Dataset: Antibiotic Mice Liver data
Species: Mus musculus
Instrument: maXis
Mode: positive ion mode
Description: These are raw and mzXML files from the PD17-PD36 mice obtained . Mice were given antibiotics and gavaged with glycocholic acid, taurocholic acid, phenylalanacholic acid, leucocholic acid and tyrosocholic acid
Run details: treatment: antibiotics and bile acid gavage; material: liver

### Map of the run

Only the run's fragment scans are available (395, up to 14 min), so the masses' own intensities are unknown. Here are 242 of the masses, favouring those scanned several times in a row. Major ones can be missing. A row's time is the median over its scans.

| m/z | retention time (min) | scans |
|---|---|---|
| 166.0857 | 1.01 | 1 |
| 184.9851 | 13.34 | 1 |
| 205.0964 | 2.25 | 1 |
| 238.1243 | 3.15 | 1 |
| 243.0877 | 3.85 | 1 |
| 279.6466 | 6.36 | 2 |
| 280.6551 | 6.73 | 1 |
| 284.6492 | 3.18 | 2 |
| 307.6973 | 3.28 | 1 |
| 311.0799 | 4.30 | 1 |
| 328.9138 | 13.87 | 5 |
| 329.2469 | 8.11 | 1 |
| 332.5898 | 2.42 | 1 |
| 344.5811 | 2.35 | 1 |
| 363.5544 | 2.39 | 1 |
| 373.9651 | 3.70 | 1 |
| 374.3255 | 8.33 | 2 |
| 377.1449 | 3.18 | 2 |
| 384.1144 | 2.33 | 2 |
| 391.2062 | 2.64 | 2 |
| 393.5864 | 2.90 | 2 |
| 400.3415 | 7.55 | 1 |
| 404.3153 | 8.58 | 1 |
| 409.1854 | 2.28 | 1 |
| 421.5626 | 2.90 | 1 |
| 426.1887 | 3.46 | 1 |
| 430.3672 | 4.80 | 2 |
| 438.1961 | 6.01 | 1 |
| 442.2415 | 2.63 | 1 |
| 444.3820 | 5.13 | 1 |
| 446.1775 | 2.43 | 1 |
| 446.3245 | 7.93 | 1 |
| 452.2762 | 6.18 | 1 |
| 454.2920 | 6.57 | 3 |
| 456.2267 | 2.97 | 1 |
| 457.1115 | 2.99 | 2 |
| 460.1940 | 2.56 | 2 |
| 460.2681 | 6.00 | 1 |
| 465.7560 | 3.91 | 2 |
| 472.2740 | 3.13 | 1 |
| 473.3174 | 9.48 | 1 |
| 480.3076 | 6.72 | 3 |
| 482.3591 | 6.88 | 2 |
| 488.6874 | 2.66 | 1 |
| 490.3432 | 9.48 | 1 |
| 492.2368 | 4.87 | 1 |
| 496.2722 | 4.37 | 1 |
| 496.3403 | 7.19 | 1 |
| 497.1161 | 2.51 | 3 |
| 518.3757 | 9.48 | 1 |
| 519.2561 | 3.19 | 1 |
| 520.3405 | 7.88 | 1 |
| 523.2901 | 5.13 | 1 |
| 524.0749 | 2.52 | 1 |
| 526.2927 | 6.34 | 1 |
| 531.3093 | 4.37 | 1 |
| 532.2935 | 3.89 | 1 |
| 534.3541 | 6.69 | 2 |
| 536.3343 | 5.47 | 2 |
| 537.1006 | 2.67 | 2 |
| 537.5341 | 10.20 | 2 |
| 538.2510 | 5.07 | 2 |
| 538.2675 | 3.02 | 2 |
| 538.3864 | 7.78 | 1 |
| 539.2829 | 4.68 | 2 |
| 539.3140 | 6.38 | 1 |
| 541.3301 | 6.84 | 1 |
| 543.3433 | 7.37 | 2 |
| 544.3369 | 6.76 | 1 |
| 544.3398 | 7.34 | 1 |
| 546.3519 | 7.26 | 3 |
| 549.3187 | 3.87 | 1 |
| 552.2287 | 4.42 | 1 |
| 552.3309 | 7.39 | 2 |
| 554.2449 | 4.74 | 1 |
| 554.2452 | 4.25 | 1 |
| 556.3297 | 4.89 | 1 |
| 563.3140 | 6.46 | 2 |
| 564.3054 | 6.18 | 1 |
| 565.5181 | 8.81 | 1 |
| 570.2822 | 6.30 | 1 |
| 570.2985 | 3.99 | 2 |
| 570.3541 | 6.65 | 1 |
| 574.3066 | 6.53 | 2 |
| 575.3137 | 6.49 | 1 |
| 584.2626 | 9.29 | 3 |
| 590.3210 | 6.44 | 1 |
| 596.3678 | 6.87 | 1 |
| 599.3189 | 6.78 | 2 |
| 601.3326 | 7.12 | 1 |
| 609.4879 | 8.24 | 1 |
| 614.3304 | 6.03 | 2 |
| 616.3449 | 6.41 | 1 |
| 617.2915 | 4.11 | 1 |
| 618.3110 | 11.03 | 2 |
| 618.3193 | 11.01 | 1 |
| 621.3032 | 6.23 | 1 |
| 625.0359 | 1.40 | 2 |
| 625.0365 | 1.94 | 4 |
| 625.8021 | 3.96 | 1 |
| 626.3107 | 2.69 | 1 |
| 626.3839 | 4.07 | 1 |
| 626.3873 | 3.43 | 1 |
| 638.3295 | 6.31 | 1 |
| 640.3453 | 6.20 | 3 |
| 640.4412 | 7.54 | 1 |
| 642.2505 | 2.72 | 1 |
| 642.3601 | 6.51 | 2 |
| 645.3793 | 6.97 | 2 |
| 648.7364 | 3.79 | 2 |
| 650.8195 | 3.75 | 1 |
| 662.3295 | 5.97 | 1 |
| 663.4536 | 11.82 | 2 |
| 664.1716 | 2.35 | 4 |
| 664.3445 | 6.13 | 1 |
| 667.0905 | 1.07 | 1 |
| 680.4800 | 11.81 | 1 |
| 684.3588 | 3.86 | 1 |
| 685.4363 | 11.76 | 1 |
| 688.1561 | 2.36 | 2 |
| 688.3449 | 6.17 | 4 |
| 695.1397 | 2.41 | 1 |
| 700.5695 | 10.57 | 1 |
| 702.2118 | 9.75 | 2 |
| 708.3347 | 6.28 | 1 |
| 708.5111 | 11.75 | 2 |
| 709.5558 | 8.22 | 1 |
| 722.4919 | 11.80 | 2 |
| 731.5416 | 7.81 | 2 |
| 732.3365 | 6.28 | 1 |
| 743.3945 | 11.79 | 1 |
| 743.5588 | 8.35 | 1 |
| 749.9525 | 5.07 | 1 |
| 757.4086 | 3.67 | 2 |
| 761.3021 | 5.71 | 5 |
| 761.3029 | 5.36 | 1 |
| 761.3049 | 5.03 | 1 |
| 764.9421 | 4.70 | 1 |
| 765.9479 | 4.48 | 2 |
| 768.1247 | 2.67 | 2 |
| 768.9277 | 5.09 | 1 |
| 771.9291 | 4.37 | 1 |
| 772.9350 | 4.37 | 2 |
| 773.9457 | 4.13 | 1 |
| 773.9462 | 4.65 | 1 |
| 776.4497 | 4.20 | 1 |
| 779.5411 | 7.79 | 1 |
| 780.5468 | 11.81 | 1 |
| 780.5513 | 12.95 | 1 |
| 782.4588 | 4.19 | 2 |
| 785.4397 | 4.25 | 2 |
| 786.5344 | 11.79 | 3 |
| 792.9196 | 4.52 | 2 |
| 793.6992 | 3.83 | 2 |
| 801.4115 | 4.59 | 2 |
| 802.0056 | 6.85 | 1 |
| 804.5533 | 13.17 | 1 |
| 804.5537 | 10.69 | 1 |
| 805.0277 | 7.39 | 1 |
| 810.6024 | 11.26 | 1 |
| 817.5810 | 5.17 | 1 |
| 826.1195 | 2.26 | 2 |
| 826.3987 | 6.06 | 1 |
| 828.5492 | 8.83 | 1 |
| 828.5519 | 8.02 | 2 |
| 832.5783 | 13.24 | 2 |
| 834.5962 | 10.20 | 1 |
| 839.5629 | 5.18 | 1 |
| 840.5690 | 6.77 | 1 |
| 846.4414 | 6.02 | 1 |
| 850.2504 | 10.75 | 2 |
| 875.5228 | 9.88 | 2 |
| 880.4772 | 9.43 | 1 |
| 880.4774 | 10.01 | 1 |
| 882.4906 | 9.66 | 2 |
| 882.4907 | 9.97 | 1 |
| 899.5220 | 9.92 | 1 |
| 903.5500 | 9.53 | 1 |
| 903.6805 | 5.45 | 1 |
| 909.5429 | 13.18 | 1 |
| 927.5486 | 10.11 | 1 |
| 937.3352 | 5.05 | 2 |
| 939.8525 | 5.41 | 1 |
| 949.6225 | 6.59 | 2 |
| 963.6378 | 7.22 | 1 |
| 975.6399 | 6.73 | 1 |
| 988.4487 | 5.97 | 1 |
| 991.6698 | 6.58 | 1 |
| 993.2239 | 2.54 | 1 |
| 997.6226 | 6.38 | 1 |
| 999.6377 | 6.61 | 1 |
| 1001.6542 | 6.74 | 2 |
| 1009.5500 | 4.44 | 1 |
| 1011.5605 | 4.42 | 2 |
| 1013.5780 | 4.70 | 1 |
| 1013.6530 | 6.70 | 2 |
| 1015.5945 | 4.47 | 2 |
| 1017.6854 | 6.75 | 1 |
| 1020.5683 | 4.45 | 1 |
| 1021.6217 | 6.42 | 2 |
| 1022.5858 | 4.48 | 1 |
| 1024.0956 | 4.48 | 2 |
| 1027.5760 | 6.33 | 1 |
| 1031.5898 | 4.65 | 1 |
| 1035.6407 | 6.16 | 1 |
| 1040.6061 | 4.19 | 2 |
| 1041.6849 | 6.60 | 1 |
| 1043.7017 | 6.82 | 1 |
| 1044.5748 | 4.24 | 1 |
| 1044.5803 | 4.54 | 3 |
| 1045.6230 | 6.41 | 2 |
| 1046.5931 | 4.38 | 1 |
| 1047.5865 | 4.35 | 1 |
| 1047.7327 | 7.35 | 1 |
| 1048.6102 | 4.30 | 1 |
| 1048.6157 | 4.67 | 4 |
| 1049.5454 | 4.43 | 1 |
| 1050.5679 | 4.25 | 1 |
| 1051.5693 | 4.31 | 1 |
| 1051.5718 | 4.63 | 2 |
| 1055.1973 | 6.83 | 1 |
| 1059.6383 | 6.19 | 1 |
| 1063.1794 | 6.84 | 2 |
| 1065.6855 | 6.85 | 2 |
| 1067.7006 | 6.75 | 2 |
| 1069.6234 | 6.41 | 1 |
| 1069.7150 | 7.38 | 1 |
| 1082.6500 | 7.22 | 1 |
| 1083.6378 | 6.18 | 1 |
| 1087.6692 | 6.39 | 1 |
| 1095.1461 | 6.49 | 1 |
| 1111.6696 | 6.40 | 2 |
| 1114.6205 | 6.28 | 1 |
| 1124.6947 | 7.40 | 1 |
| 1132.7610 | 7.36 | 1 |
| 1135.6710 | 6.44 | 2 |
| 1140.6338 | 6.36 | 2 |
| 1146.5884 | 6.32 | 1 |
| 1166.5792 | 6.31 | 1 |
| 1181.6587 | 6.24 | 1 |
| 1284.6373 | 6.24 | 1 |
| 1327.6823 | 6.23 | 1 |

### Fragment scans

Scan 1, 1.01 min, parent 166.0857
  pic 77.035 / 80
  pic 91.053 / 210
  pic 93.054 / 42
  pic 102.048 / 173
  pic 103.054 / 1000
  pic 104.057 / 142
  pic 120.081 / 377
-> Losses from the precursor: CH2O2 to 120.081, C2H5NO2 to 91.053. [M+H]+ of C9H11NO2; best candidate, uncertain: Phenylalanine, NC(Cc1ccccc1)C(=O)O. (p = 0.68).
Ranked candidates for C9H11NO2 [M+H]+: Phenylalanine, NC(Cc1ccccc1)C(=O)O, p=68%; something else, p=32%

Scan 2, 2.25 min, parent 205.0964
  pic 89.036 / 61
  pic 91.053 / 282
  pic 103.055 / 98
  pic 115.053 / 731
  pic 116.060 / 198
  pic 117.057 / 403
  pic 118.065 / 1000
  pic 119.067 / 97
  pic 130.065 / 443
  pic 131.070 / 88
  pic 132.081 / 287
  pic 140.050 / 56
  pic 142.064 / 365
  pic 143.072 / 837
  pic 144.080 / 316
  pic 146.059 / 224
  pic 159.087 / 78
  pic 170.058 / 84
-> Neutral formula C11H12N2O2 ([M+H]+); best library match Tryptophan, SMILES NC(Cc1c[nH]c2ccccc12)C(=O)O. Compound class: Organoheterocyclic compounds / Indoles and derivatives.

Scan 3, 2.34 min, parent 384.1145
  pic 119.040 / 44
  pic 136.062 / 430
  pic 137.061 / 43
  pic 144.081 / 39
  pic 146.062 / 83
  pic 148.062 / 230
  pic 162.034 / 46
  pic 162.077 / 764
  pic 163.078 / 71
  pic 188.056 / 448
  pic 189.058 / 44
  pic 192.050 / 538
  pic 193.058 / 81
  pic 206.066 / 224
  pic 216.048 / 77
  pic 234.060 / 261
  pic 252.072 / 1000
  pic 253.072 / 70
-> Level 2: S-N6-succinyladenosine | C14H17N5O8 | [M+H]+ | O=C(O)CC(Nc1ncnc2c1ncn2C1OC(CO)C(O)C1O)C(=O)O. Belongs to Nucleosides, nucleotides, and analogues > Purine nucleosides.

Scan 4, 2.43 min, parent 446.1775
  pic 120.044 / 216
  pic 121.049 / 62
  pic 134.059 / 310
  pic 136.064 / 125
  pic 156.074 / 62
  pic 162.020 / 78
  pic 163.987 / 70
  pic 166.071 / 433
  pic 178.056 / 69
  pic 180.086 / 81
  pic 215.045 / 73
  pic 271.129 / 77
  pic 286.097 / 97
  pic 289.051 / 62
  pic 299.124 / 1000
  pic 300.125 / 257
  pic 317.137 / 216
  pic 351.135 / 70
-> [M+H]+ of C19H23N7O6; best candidate, uncertain: Tetrahydrofolic acid, Nc1nc2c(c(=O)[nH]1)NC(CNc1ccc(C(=O)NC(CCC(=O)O)C(=O)O)cc1)CN2. (p = 0.68).
Ranked candidates for C19H23N7O6 [M+H]+: Tetrahydrofolic acid, Nc1nc2c(c(=O)[nH]1)NC(CNc1ccc(C(=O)NC(CCC(=O)O)C(=O)O)cc1)CN2, p=68%; Nc1nc(=O)c2c(n1CNc1ccc(C(=O)NC(CCC(=O)O)C(=O)O)cc1)NCCN2, p=5%; something else, p=27%

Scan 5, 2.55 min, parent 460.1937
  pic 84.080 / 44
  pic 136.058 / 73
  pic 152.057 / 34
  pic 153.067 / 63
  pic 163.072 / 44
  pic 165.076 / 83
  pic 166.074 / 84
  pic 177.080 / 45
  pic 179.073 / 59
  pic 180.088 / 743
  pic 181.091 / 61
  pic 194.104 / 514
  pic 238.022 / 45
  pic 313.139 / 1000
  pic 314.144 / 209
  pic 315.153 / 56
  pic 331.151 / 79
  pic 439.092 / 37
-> C20H25N7O6, seen as [M+H]+; assigned to 5-methyltetrahydrofolic acid, CN1c2c(nc(N)[nH]c2=O)NCC1CNc1ccc(C(=O)NC(CCC(=O)O)C(=O)O)cc1. (p = 0.93). Class: Pteridines and derivatives.
Ranked candidates for C20H25N7O6 [M+H]+: 5-methyltetrahydrofolic acid, CN1c2c(nc(N)[nH]c2=O)NCC1CNc1ccc(C(=O)NC(CCC(=O)O)C(=O)O)cc1, p=93%; something else, p=7%

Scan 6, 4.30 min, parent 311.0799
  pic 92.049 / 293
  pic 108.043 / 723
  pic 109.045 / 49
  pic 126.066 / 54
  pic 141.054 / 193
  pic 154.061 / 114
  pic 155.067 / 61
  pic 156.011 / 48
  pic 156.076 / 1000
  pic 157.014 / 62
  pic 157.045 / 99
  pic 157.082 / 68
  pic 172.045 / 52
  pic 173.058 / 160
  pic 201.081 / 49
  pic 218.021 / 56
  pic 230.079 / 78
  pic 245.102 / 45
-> Level 3: C12H14N4O4S | [M+H]+ | Sulfadimethoxine or isomer | COc1cc(NS(=O)(=O)c2ccc(N)cc2)nc(OC)n1 Could also be Sulfadoxine (COc1ncnc(NS(=O)(=O)c2ccc(N)cc2)c1OC). Compound class: Benzene and substituted derivatives.

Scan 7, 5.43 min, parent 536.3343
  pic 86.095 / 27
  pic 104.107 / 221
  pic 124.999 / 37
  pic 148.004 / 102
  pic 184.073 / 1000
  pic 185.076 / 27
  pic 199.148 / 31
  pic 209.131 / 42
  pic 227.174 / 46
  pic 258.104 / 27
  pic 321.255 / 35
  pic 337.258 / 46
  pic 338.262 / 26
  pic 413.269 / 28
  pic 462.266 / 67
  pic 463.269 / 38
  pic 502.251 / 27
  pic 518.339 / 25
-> Likely the lipid PC 18:1 (C26H50NO8P, [M+H]+). (p = 0.83)

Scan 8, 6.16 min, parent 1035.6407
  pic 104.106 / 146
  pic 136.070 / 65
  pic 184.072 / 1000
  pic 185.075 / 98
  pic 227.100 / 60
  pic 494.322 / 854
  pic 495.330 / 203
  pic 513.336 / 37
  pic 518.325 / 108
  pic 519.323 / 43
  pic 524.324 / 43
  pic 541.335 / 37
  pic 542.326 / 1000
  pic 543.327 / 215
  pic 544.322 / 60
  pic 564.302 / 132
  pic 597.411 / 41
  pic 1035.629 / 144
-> Tentatively the lipid LPC 18:3 (C26H48NO7P, [2M+H]+). Another ion of the same compound would help confirm this. (p = 0.63)

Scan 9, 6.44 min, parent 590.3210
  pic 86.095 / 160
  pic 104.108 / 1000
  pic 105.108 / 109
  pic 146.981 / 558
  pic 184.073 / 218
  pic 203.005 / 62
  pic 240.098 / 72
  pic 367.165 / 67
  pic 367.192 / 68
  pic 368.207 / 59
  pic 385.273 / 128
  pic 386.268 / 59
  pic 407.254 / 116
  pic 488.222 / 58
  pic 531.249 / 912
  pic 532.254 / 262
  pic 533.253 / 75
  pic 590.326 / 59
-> Tentatively the lipid LPC 22:6 (C30H50NO7P, [M+Na]+). (p = 0.60)

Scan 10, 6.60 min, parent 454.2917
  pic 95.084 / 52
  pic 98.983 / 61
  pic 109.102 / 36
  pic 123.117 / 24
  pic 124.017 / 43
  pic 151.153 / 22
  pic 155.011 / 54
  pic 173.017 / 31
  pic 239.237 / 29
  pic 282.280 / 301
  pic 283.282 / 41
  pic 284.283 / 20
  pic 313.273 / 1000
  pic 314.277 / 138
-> LPE 16:0, C21H44NO7P, [M+H]+; lysophosphatidylethanolamine by its class-specific fragments.

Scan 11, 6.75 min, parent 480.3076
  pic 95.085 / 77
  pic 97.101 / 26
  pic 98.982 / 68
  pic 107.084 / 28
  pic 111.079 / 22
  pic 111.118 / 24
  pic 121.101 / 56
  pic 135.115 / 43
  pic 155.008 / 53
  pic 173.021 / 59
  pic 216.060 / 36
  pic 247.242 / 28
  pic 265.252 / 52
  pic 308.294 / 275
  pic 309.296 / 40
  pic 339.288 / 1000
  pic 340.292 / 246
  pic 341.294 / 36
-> lysophosphatidylethanolamine; LPE 18:1; C23H46NO7P; [M+H]+.

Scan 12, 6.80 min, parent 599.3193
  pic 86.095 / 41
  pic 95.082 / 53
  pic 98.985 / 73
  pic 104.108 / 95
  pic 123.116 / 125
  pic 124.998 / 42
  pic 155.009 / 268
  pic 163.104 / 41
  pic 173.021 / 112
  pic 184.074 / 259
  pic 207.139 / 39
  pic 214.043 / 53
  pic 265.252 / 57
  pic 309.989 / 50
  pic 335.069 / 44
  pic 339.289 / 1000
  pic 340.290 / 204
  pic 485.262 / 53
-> Likely the lipid LPI 18:1 (C27H51O12P, [M+H]+). This scan alone may not settle the call. (p = 0.71)

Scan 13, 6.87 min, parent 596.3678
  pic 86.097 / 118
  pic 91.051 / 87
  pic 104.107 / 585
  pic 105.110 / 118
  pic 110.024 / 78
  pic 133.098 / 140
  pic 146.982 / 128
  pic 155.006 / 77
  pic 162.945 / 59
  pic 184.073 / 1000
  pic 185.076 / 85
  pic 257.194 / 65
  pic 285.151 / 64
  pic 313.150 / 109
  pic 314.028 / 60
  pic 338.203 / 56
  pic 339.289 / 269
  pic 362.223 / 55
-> Tentatively the lipid LPC 24:6 (C32H54NO7P, [M+H]+). (p = 0.55)

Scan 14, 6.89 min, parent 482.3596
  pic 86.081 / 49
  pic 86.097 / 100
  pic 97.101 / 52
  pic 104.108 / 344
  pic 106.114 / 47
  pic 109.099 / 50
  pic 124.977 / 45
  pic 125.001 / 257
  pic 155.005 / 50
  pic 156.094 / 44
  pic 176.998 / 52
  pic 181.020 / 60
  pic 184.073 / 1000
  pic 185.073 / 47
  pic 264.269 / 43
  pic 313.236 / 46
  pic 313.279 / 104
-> Likely the lipid LPC O-16:0 (C24H52NO6P, [M+H]+). This scan alone may not settle the call. (p = 0.85)

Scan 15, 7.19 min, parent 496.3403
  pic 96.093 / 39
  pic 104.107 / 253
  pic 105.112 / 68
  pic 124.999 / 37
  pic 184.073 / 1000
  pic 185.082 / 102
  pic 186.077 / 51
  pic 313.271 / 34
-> LPC 16:0, C24H50NO7P, [M+H]+; lysophosphatidylcholine by its class-specific fragments.

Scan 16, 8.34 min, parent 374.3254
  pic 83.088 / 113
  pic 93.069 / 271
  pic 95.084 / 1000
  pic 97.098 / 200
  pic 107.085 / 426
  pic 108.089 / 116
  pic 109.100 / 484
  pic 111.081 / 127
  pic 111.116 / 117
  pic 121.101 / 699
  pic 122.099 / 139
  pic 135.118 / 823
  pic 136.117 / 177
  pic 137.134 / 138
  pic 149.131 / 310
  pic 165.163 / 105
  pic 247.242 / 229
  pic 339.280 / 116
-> Likely the lipid MG 18:1 (C21H40O4, [M+NH4]+).

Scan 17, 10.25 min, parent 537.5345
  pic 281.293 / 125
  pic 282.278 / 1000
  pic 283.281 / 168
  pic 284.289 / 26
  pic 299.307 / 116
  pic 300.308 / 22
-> [M+H]+ of C34H68N2O2; a weak lead is N-[2-(hexadecanoylamino)ethyl]hexadecanamide, CCCCCCCCCCCCCCCC(=O)NCCNC(=O)CCCCCCCCCCCCCCC or something close to it. (p = 0.68) Class: Fatty Acyls.

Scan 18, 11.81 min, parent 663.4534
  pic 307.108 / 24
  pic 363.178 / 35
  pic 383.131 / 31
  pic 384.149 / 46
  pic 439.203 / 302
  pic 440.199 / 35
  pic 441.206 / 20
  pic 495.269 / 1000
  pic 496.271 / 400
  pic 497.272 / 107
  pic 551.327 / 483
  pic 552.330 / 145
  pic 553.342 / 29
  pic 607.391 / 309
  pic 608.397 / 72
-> C42H63O4P, seen as [M+H]+. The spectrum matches Tris(2,4-di-tert-butylphenyl)phosphate, CC(C)(C)c1ccc(OP(=O)(Oc2ccc(C(C)(C)C)cc2C(C)(C)C)Oc2ccc(C(C)(C)C)cc2C(C)(C)C)c(C(C)(C)C)c1 (MSI level 2). Belongs to Organic phosphoric acids and derivatives.

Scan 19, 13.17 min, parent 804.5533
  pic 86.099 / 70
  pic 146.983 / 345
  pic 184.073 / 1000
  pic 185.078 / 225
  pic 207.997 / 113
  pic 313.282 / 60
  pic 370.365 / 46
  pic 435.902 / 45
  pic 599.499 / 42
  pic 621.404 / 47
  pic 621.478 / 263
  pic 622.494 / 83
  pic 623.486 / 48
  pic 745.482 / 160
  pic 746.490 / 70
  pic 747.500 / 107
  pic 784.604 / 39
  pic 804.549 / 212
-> Lipid PC 38:7 (C46H78NO8P, [M+H]+); chains and positions are not fixed. (p = 0.91)

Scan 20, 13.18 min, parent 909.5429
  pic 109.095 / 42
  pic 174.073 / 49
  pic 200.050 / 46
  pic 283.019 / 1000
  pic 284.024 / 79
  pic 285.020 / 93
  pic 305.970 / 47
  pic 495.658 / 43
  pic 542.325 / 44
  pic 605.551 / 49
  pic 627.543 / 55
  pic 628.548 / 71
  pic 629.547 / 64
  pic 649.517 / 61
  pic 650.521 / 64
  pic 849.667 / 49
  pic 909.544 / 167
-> Tentatively the lipid PI 38:4 (C47H83O13P, [M+Na]+). (p = 0.52)

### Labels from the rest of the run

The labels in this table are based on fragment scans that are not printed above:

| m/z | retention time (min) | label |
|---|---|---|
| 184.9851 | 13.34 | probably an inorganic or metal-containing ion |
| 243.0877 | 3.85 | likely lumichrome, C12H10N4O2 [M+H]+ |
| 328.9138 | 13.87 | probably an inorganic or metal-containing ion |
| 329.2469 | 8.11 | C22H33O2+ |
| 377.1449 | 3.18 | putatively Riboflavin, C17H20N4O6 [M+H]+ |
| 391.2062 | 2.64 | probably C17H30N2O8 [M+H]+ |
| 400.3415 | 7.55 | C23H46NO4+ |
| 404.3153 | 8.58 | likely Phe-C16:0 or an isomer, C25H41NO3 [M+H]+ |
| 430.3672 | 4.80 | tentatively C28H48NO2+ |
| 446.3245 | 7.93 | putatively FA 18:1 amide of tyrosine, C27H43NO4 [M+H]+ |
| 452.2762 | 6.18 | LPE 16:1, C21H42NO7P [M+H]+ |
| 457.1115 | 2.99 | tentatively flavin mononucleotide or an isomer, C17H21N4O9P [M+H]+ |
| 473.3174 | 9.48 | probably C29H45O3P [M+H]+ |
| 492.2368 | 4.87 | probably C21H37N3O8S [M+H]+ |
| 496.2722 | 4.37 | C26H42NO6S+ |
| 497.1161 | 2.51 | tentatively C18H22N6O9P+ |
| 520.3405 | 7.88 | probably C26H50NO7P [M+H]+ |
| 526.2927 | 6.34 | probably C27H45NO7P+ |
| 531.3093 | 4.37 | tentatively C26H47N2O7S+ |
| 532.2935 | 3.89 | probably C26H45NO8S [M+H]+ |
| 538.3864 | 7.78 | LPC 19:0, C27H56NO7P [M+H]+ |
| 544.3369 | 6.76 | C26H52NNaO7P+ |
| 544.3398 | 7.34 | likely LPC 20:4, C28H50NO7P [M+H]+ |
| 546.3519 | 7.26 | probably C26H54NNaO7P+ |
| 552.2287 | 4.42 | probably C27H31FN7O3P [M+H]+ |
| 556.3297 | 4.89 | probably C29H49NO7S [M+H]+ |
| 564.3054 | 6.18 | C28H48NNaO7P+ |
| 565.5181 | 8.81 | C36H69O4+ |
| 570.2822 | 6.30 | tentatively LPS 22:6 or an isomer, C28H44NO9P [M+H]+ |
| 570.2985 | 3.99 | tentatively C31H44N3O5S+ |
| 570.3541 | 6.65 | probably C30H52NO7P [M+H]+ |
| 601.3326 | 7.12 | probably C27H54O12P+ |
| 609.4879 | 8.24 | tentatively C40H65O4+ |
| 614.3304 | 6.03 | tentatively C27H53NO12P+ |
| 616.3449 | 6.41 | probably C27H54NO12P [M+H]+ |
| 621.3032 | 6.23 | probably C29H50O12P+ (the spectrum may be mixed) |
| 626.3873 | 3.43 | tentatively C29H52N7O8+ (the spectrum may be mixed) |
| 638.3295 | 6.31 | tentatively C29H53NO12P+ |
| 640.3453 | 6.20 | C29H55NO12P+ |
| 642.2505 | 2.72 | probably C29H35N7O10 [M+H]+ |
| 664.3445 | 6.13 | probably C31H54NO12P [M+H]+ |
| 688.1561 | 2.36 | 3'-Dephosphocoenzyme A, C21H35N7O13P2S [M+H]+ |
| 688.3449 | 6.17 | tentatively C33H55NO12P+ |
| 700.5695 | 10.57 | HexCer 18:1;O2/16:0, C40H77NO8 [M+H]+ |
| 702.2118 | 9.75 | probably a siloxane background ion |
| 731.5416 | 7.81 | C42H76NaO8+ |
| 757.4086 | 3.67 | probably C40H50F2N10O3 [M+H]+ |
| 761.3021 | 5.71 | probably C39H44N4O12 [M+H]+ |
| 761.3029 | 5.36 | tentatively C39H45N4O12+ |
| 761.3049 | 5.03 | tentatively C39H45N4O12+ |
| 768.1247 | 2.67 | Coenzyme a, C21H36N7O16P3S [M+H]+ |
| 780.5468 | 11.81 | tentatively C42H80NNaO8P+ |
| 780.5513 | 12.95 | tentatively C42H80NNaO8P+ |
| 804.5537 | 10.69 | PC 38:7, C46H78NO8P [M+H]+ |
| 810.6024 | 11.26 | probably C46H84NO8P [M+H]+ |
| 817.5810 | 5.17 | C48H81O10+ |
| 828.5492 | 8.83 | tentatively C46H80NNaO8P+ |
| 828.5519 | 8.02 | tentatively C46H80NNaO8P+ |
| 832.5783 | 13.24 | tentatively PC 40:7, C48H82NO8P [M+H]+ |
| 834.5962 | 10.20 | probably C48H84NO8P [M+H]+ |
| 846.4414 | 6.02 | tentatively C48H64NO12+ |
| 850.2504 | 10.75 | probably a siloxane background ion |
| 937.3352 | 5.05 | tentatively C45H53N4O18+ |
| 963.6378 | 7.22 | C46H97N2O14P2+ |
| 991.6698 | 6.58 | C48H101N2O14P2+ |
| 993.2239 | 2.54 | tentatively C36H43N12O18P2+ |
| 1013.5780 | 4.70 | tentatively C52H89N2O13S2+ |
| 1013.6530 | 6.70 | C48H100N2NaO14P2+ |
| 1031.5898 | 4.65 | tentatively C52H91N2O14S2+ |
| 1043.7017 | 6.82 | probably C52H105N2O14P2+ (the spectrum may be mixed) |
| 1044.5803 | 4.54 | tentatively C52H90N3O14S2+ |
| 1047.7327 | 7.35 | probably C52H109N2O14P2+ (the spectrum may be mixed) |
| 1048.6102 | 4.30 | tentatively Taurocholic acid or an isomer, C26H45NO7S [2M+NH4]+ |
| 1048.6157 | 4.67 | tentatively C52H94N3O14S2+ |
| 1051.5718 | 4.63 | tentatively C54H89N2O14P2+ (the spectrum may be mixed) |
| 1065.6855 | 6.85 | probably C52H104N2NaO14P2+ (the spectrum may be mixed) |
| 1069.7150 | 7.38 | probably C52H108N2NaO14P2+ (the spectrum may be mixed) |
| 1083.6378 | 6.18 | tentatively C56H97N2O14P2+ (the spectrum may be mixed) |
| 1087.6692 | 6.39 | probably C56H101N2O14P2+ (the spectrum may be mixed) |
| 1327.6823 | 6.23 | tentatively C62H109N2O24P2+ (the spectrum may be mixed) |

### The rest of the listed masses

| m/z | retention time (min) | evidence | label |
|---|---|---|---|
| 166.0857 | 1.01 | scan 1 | tentatively Phenylalanine, C9H11NO2 [M+H]+ |
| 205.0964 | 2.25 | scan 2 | putatively Tryptophan, C11H12N2O2 [M+H]+ |
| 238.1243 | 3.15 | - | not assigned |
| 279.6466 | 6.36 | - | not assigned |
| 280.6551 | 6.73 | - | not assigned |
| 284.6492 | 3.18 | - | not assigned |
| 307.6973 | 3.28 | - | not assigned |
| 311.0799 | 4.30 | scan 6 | tentatively Sulfadimethoxine or an isomer, C12H14N4O4S [M+H]+, often an added standard |
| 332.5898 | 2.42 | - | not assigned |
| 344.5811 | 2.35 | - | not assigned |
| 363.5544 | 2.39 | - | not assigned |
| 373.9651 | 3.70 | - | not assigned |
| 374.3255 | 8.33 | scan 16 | likely MG 18:1, C21H40O4 [M+NH4]+ |
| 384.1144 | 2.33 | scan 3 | putatively S-N6-succinyladenosine, C14H17N5O8 [M+H]+ |
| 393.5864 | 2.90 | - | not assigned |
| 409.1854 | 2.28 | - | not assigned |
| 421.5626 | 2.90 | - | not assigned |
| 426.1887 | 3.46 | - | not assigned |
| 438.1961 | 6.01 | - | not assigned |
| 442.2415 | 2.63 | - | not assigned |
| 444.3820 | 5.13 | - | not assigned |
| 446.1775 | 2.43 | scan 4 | tentatively Tetrahydrofolic acid, C19H23N7O6 [M+H]+ |
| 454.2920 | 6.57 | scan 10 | LPE 16:0, C21H44NO7P [M+H]+ |
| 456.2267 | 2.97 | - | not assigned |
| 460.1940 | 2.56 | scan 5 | 5-methyltetrahydrofolic acid, C20H25N7O6 [M+H]+ |
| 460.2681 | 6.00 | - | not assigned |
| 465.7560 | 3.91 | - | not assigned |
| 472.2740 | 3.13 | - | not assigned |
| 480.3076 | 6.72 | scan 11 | LPE 18:1, C23H46NO7P [M+H]+ |
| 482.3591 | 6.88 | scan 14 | likely LPC O-16:0, C24H52NO6P [M+H]+ |
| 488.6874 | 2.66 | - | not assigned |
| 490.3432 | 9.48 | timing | probably [M+NH4]+ of the molecule that gives 473.3174 (C29H45O3P) |
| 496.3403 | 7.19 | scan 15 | LPC 16:0, C24H50NO7P [M+H]+ |
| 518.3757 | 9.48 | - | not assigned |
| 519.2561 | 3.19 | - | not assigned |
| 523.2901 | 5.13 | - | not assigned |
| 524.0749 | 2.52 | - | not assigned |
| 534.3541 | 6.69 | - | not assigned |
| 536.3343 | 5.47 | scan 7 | likely PC 18:1, C26H50NO8P [M+H]+ |
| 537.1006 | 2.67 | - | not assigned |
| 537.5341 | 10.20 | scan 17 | tentatively N-[2-(hexadecanoylamino)ethyl]hexadecanamide or an isomer, C34H68N2O2 [M+H]+, usually a lab contaminant |
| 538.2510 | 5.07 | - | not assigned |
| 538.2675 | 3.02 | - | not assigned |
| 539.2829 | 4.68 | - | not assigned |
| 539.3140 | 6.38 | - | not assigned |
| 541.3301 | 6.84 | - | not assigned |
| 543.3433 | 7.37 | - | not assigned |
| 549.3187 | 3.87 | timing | probably [M+NH4]+ of the molecule that gives 532.2935 (C26H45NO8S) |
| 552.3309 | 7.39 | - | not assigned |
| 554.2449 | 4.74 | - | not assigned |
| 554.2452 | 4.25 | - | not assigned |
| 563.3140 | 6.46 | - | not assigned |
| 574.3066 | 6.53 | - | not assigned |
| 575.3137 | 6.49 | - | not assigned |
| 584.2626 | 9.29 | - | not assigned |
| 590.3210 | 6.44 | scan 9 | tentatively LPC 22:6, C30H50NO7P [M+Na]+ |
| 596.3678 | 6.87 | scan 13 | tentatively LPC 24:6, C32H54NO7P [M+H]+ |
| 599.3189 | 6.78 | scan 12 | likely LPI 18:1, C27H51O12P [M+H]+ |
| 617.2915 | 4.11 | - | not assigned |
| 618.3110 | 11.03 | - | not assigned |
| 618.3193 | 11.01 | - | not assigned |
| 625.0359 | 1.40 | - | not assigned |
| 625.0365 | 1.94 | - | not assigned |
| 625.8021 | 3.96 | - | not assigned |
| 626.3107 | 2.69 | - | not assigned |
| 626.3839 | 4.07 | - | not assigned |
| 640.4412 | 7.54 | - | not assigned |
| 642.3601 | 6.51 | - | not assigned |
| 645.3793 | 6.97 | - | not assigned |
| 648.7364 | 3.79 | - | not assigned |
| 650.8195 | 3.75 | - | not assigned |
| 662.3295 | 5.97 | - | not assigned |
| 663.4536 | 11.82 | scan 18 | putatively Tris(2,4-di-tert-butylphenyl)phosphate, C42H63O4P [M+H]+, usually a lab contaminant |
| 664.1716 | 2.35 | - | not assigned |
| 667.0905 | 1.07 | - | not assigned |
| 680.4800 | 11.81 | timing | probably [M+NH4]+ of the molecule that gives 663.4536 (putatively Tris(2,4-di-tert-butylphenyl)phosphate), usually a lab contaminant |
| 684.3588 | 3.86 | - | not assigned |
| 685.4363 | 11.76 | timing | probably [M+Na]+ of the molecule that gives 663.4536 (putatively Tris(2,4-di-tert-butylphenyl)phosphate), usually a lab contaminant |
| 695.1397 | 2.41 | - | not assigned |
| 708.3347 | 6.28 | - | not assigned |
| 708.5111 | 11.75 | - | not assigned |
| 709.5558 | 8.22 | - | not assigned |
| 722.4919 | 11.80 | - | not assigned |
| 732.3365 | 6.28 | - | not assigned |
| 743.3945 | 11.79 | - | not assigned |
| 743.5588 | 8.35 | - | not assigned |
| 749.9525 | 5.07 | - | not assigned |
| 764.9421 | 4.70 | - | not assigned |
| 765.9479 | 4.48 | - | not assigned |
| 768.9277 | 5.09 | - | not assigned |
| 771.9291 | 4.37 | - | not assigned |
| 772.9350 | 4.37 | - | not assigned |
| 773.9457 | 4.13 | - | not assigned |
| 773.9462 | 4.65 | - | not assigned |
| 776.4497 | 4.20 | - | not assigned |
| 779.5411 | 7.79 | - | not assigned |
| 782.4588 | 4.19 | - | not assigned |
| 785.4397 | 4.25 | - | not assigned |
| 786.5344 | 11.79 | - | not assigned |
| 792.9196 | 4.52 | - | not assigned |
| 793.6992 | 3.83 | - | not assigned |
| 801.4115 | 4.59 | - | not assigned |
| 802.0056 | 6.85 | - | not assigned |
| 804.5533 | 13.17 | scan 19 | PC 38:7, C46H78NO8P [M+H]+ |
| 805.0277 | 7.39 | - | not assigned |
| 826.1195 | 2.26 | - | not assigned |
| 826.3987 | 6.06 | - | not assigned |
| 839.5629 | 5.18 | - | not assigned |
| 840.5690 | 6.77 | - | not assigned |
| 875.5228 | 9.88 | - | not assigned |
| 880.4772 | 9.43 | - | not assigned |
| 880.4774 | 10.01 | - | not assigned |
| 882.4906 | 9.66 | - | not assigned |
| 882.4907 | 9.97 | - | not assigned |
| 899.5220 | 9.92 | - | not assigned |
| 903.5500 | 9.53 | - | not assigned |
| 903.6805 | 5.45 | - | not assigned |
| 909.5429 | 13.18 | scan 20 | tentatively PI 38:4, C47H83O13P [M+Na]+ |
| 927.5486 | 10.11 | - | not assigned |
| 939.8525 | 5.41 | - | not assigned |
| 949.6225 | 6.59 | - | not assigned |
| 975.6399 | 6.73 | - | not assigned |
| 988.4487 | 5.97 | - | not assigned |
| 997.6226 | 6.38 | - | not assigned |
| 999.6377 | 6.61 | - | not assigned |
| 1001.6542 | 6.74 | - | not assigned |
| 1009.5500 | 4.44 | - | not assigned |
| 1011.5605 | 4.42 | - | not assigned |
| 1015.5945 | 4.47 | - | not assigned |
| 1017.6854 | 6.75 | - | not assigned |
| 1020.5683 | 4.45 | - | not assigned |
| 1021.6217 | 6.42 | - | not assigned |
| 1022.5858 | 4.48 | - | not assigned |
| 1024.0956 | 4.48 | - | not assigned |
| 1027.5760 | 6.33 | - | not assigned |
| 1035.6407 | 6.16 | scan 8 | tentatively LPC 18:3, C26H48NO7P [2M+H]+ |
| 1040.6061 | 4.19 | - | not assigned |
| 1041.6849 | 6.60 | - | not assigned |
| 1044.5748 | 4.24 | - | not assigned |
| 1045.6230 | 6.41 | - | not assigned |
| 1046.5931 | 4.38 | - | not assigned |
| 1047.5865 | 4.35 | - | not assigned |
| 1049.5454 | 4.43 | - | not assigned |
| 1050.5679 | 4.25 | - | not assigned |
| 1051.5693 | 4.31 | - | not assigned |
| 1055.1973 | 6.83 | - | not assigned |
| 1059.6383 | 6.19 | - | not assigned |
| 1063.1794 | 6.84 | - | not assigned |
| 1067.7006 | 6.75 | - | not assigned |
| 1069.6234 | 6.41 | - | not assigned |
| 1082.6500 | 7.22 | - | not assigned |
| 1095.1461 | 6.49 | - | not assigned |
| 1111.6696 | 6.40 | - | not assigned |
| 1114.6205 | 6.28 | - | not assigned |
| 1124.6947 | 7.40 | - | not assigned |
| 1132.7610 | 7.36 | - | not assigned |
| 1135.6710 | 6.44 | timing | probably [2M+H]+ of the molecule that gives 590.3210 (tentatively LPC 22:6) |
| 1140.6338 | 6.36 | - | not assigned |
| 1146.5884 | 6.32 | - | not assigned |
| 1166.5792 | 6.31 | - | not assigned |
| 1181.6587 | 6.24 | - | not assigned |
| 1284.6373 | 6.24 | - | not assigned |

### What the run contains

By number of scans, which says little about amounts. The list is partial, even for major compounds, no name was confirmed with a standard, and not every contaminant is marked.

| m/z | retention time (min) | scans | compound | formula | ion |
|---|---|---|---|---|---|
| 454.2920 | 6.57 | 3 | LPE 16:0 | C21H44NO7P | [M+H]+ |
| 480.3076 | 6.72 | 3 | LPE 18:1 | C23H46NO7P | [M+H]+ |
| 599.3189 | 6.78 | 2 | likely LPI 18:1 | C27H51O12P | [M+H]+ |
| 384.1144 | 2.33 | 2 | putatively S-N6-succinyladenosine | C14H17N5O8 | [M+H]+ |
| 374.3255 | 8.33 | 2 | likely MG 18:1 | C21H40O4 | [M+NH4]+ |
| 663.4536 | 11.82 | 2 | putatively Tris(2,4-di-tert-butylphenyl)phosphate, usually a lab contaminant | C42H63O4P | [M+H]+ |
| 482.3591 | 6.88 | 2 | likely LPC O-16:0 | C24H52NO6P | [M+H]+ |
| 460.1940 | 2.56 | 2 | 5-methyltetrahydrofolic acid | C20H25N7O6 | [M+H]+ |
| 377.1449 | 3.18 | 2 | putatively Riboflavin | C17H20N4O6 | [M+H]+ |
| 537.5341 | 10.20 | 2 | tentatively N-[2-(hexadecanoylamino)ethyl]hexadecanamide or an isomer, usually a lab contaminant | C34H68N2O2 | [M+H]+ |
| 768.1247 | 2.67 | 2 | Coenzyme a | C21H36N7O16P3S | [M+H]+ |
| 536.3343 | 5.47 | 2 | likely PC 18:1 | C26H50NO8P | [M+H]+ |
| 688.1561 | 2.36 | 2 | 3'-Dephosphocoenzyme A | C21H35N7O13P2S | [M+H]+ |
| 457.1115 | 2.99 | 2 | tentatively flavin mononucleotide or an isomer | C17H21N4O9P | [M+H]+ |
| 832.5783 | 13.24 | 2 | tentatively PC 40:7 | C48H82NO8P | [M+H]+ |
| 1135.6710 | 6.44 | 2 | tentatively LPC 22:6 | C30H50NO7P | probably [2M+H]+ |
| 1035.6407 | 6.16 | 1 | tentatively LPC 18:3 | C26H48NO7P | [2M+H]+ |
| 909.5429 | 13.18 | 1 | tentatively PI 38:4 | C47H83O13P | [M+Na]+ |
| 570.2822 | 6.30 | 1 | tentatively LPS 22:6 or an isomer | C28H44NO9P | [M+H]+ |
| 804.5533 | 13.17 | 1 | PC 38:7 | C46H78NO8P | [M+H]+ |
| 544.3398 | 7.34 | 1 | likely LPC 20:4 | C28H50NO7P | [M+H]+ |
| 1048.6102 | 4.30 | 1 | tentatively Taurocholic acid or an isomer | C26H45NO7S | [2M+NH4]+ |
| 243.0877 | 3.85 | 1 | likely lumichrome | C12H10N4O2 | [M+H]+ |
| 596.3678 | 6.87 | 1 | tentatively LPC 24:6 | C32H54NO7P | [M+H]+ |
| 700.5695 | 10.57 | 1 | HexCer 18:1;O2/16:0 | C40H77NO8 | [M+H]+ |
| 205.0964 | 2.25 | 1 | putatively Tryptophan | C11H12N2O2 | [M+H]+ |
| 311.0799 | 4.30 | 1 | tentatively Sulfadimethoxine or an isomer, often an added standard | C12H14N4O4S | [M+H]+ |
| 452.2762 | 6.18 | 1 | LPE 16:1 | C21H42NO7P | [M+H]+ |
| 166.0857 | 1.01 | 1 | tentatively Phenylalanine | C9H11NO2 | [M+H]+ |
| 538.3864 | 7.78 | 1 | LPC 19:0 | C27H56NO7P | [M+H]+ |
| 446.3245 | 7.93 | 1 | putatively FA 18:1 amide of tyrosine | C27H43NO4 | [M+H]+ |
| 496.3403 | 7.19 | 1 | LPC 16:0 | C24H50NO7P | [M+H]+ |
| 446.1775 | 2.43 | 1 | tentatively Tetrahydrofolic acid | C19H23N7O6 | [M+H]+ |
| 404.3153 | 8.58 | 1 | likely Phe-C16:0 or an isomer | C25H41NO3 | [M+H]+ |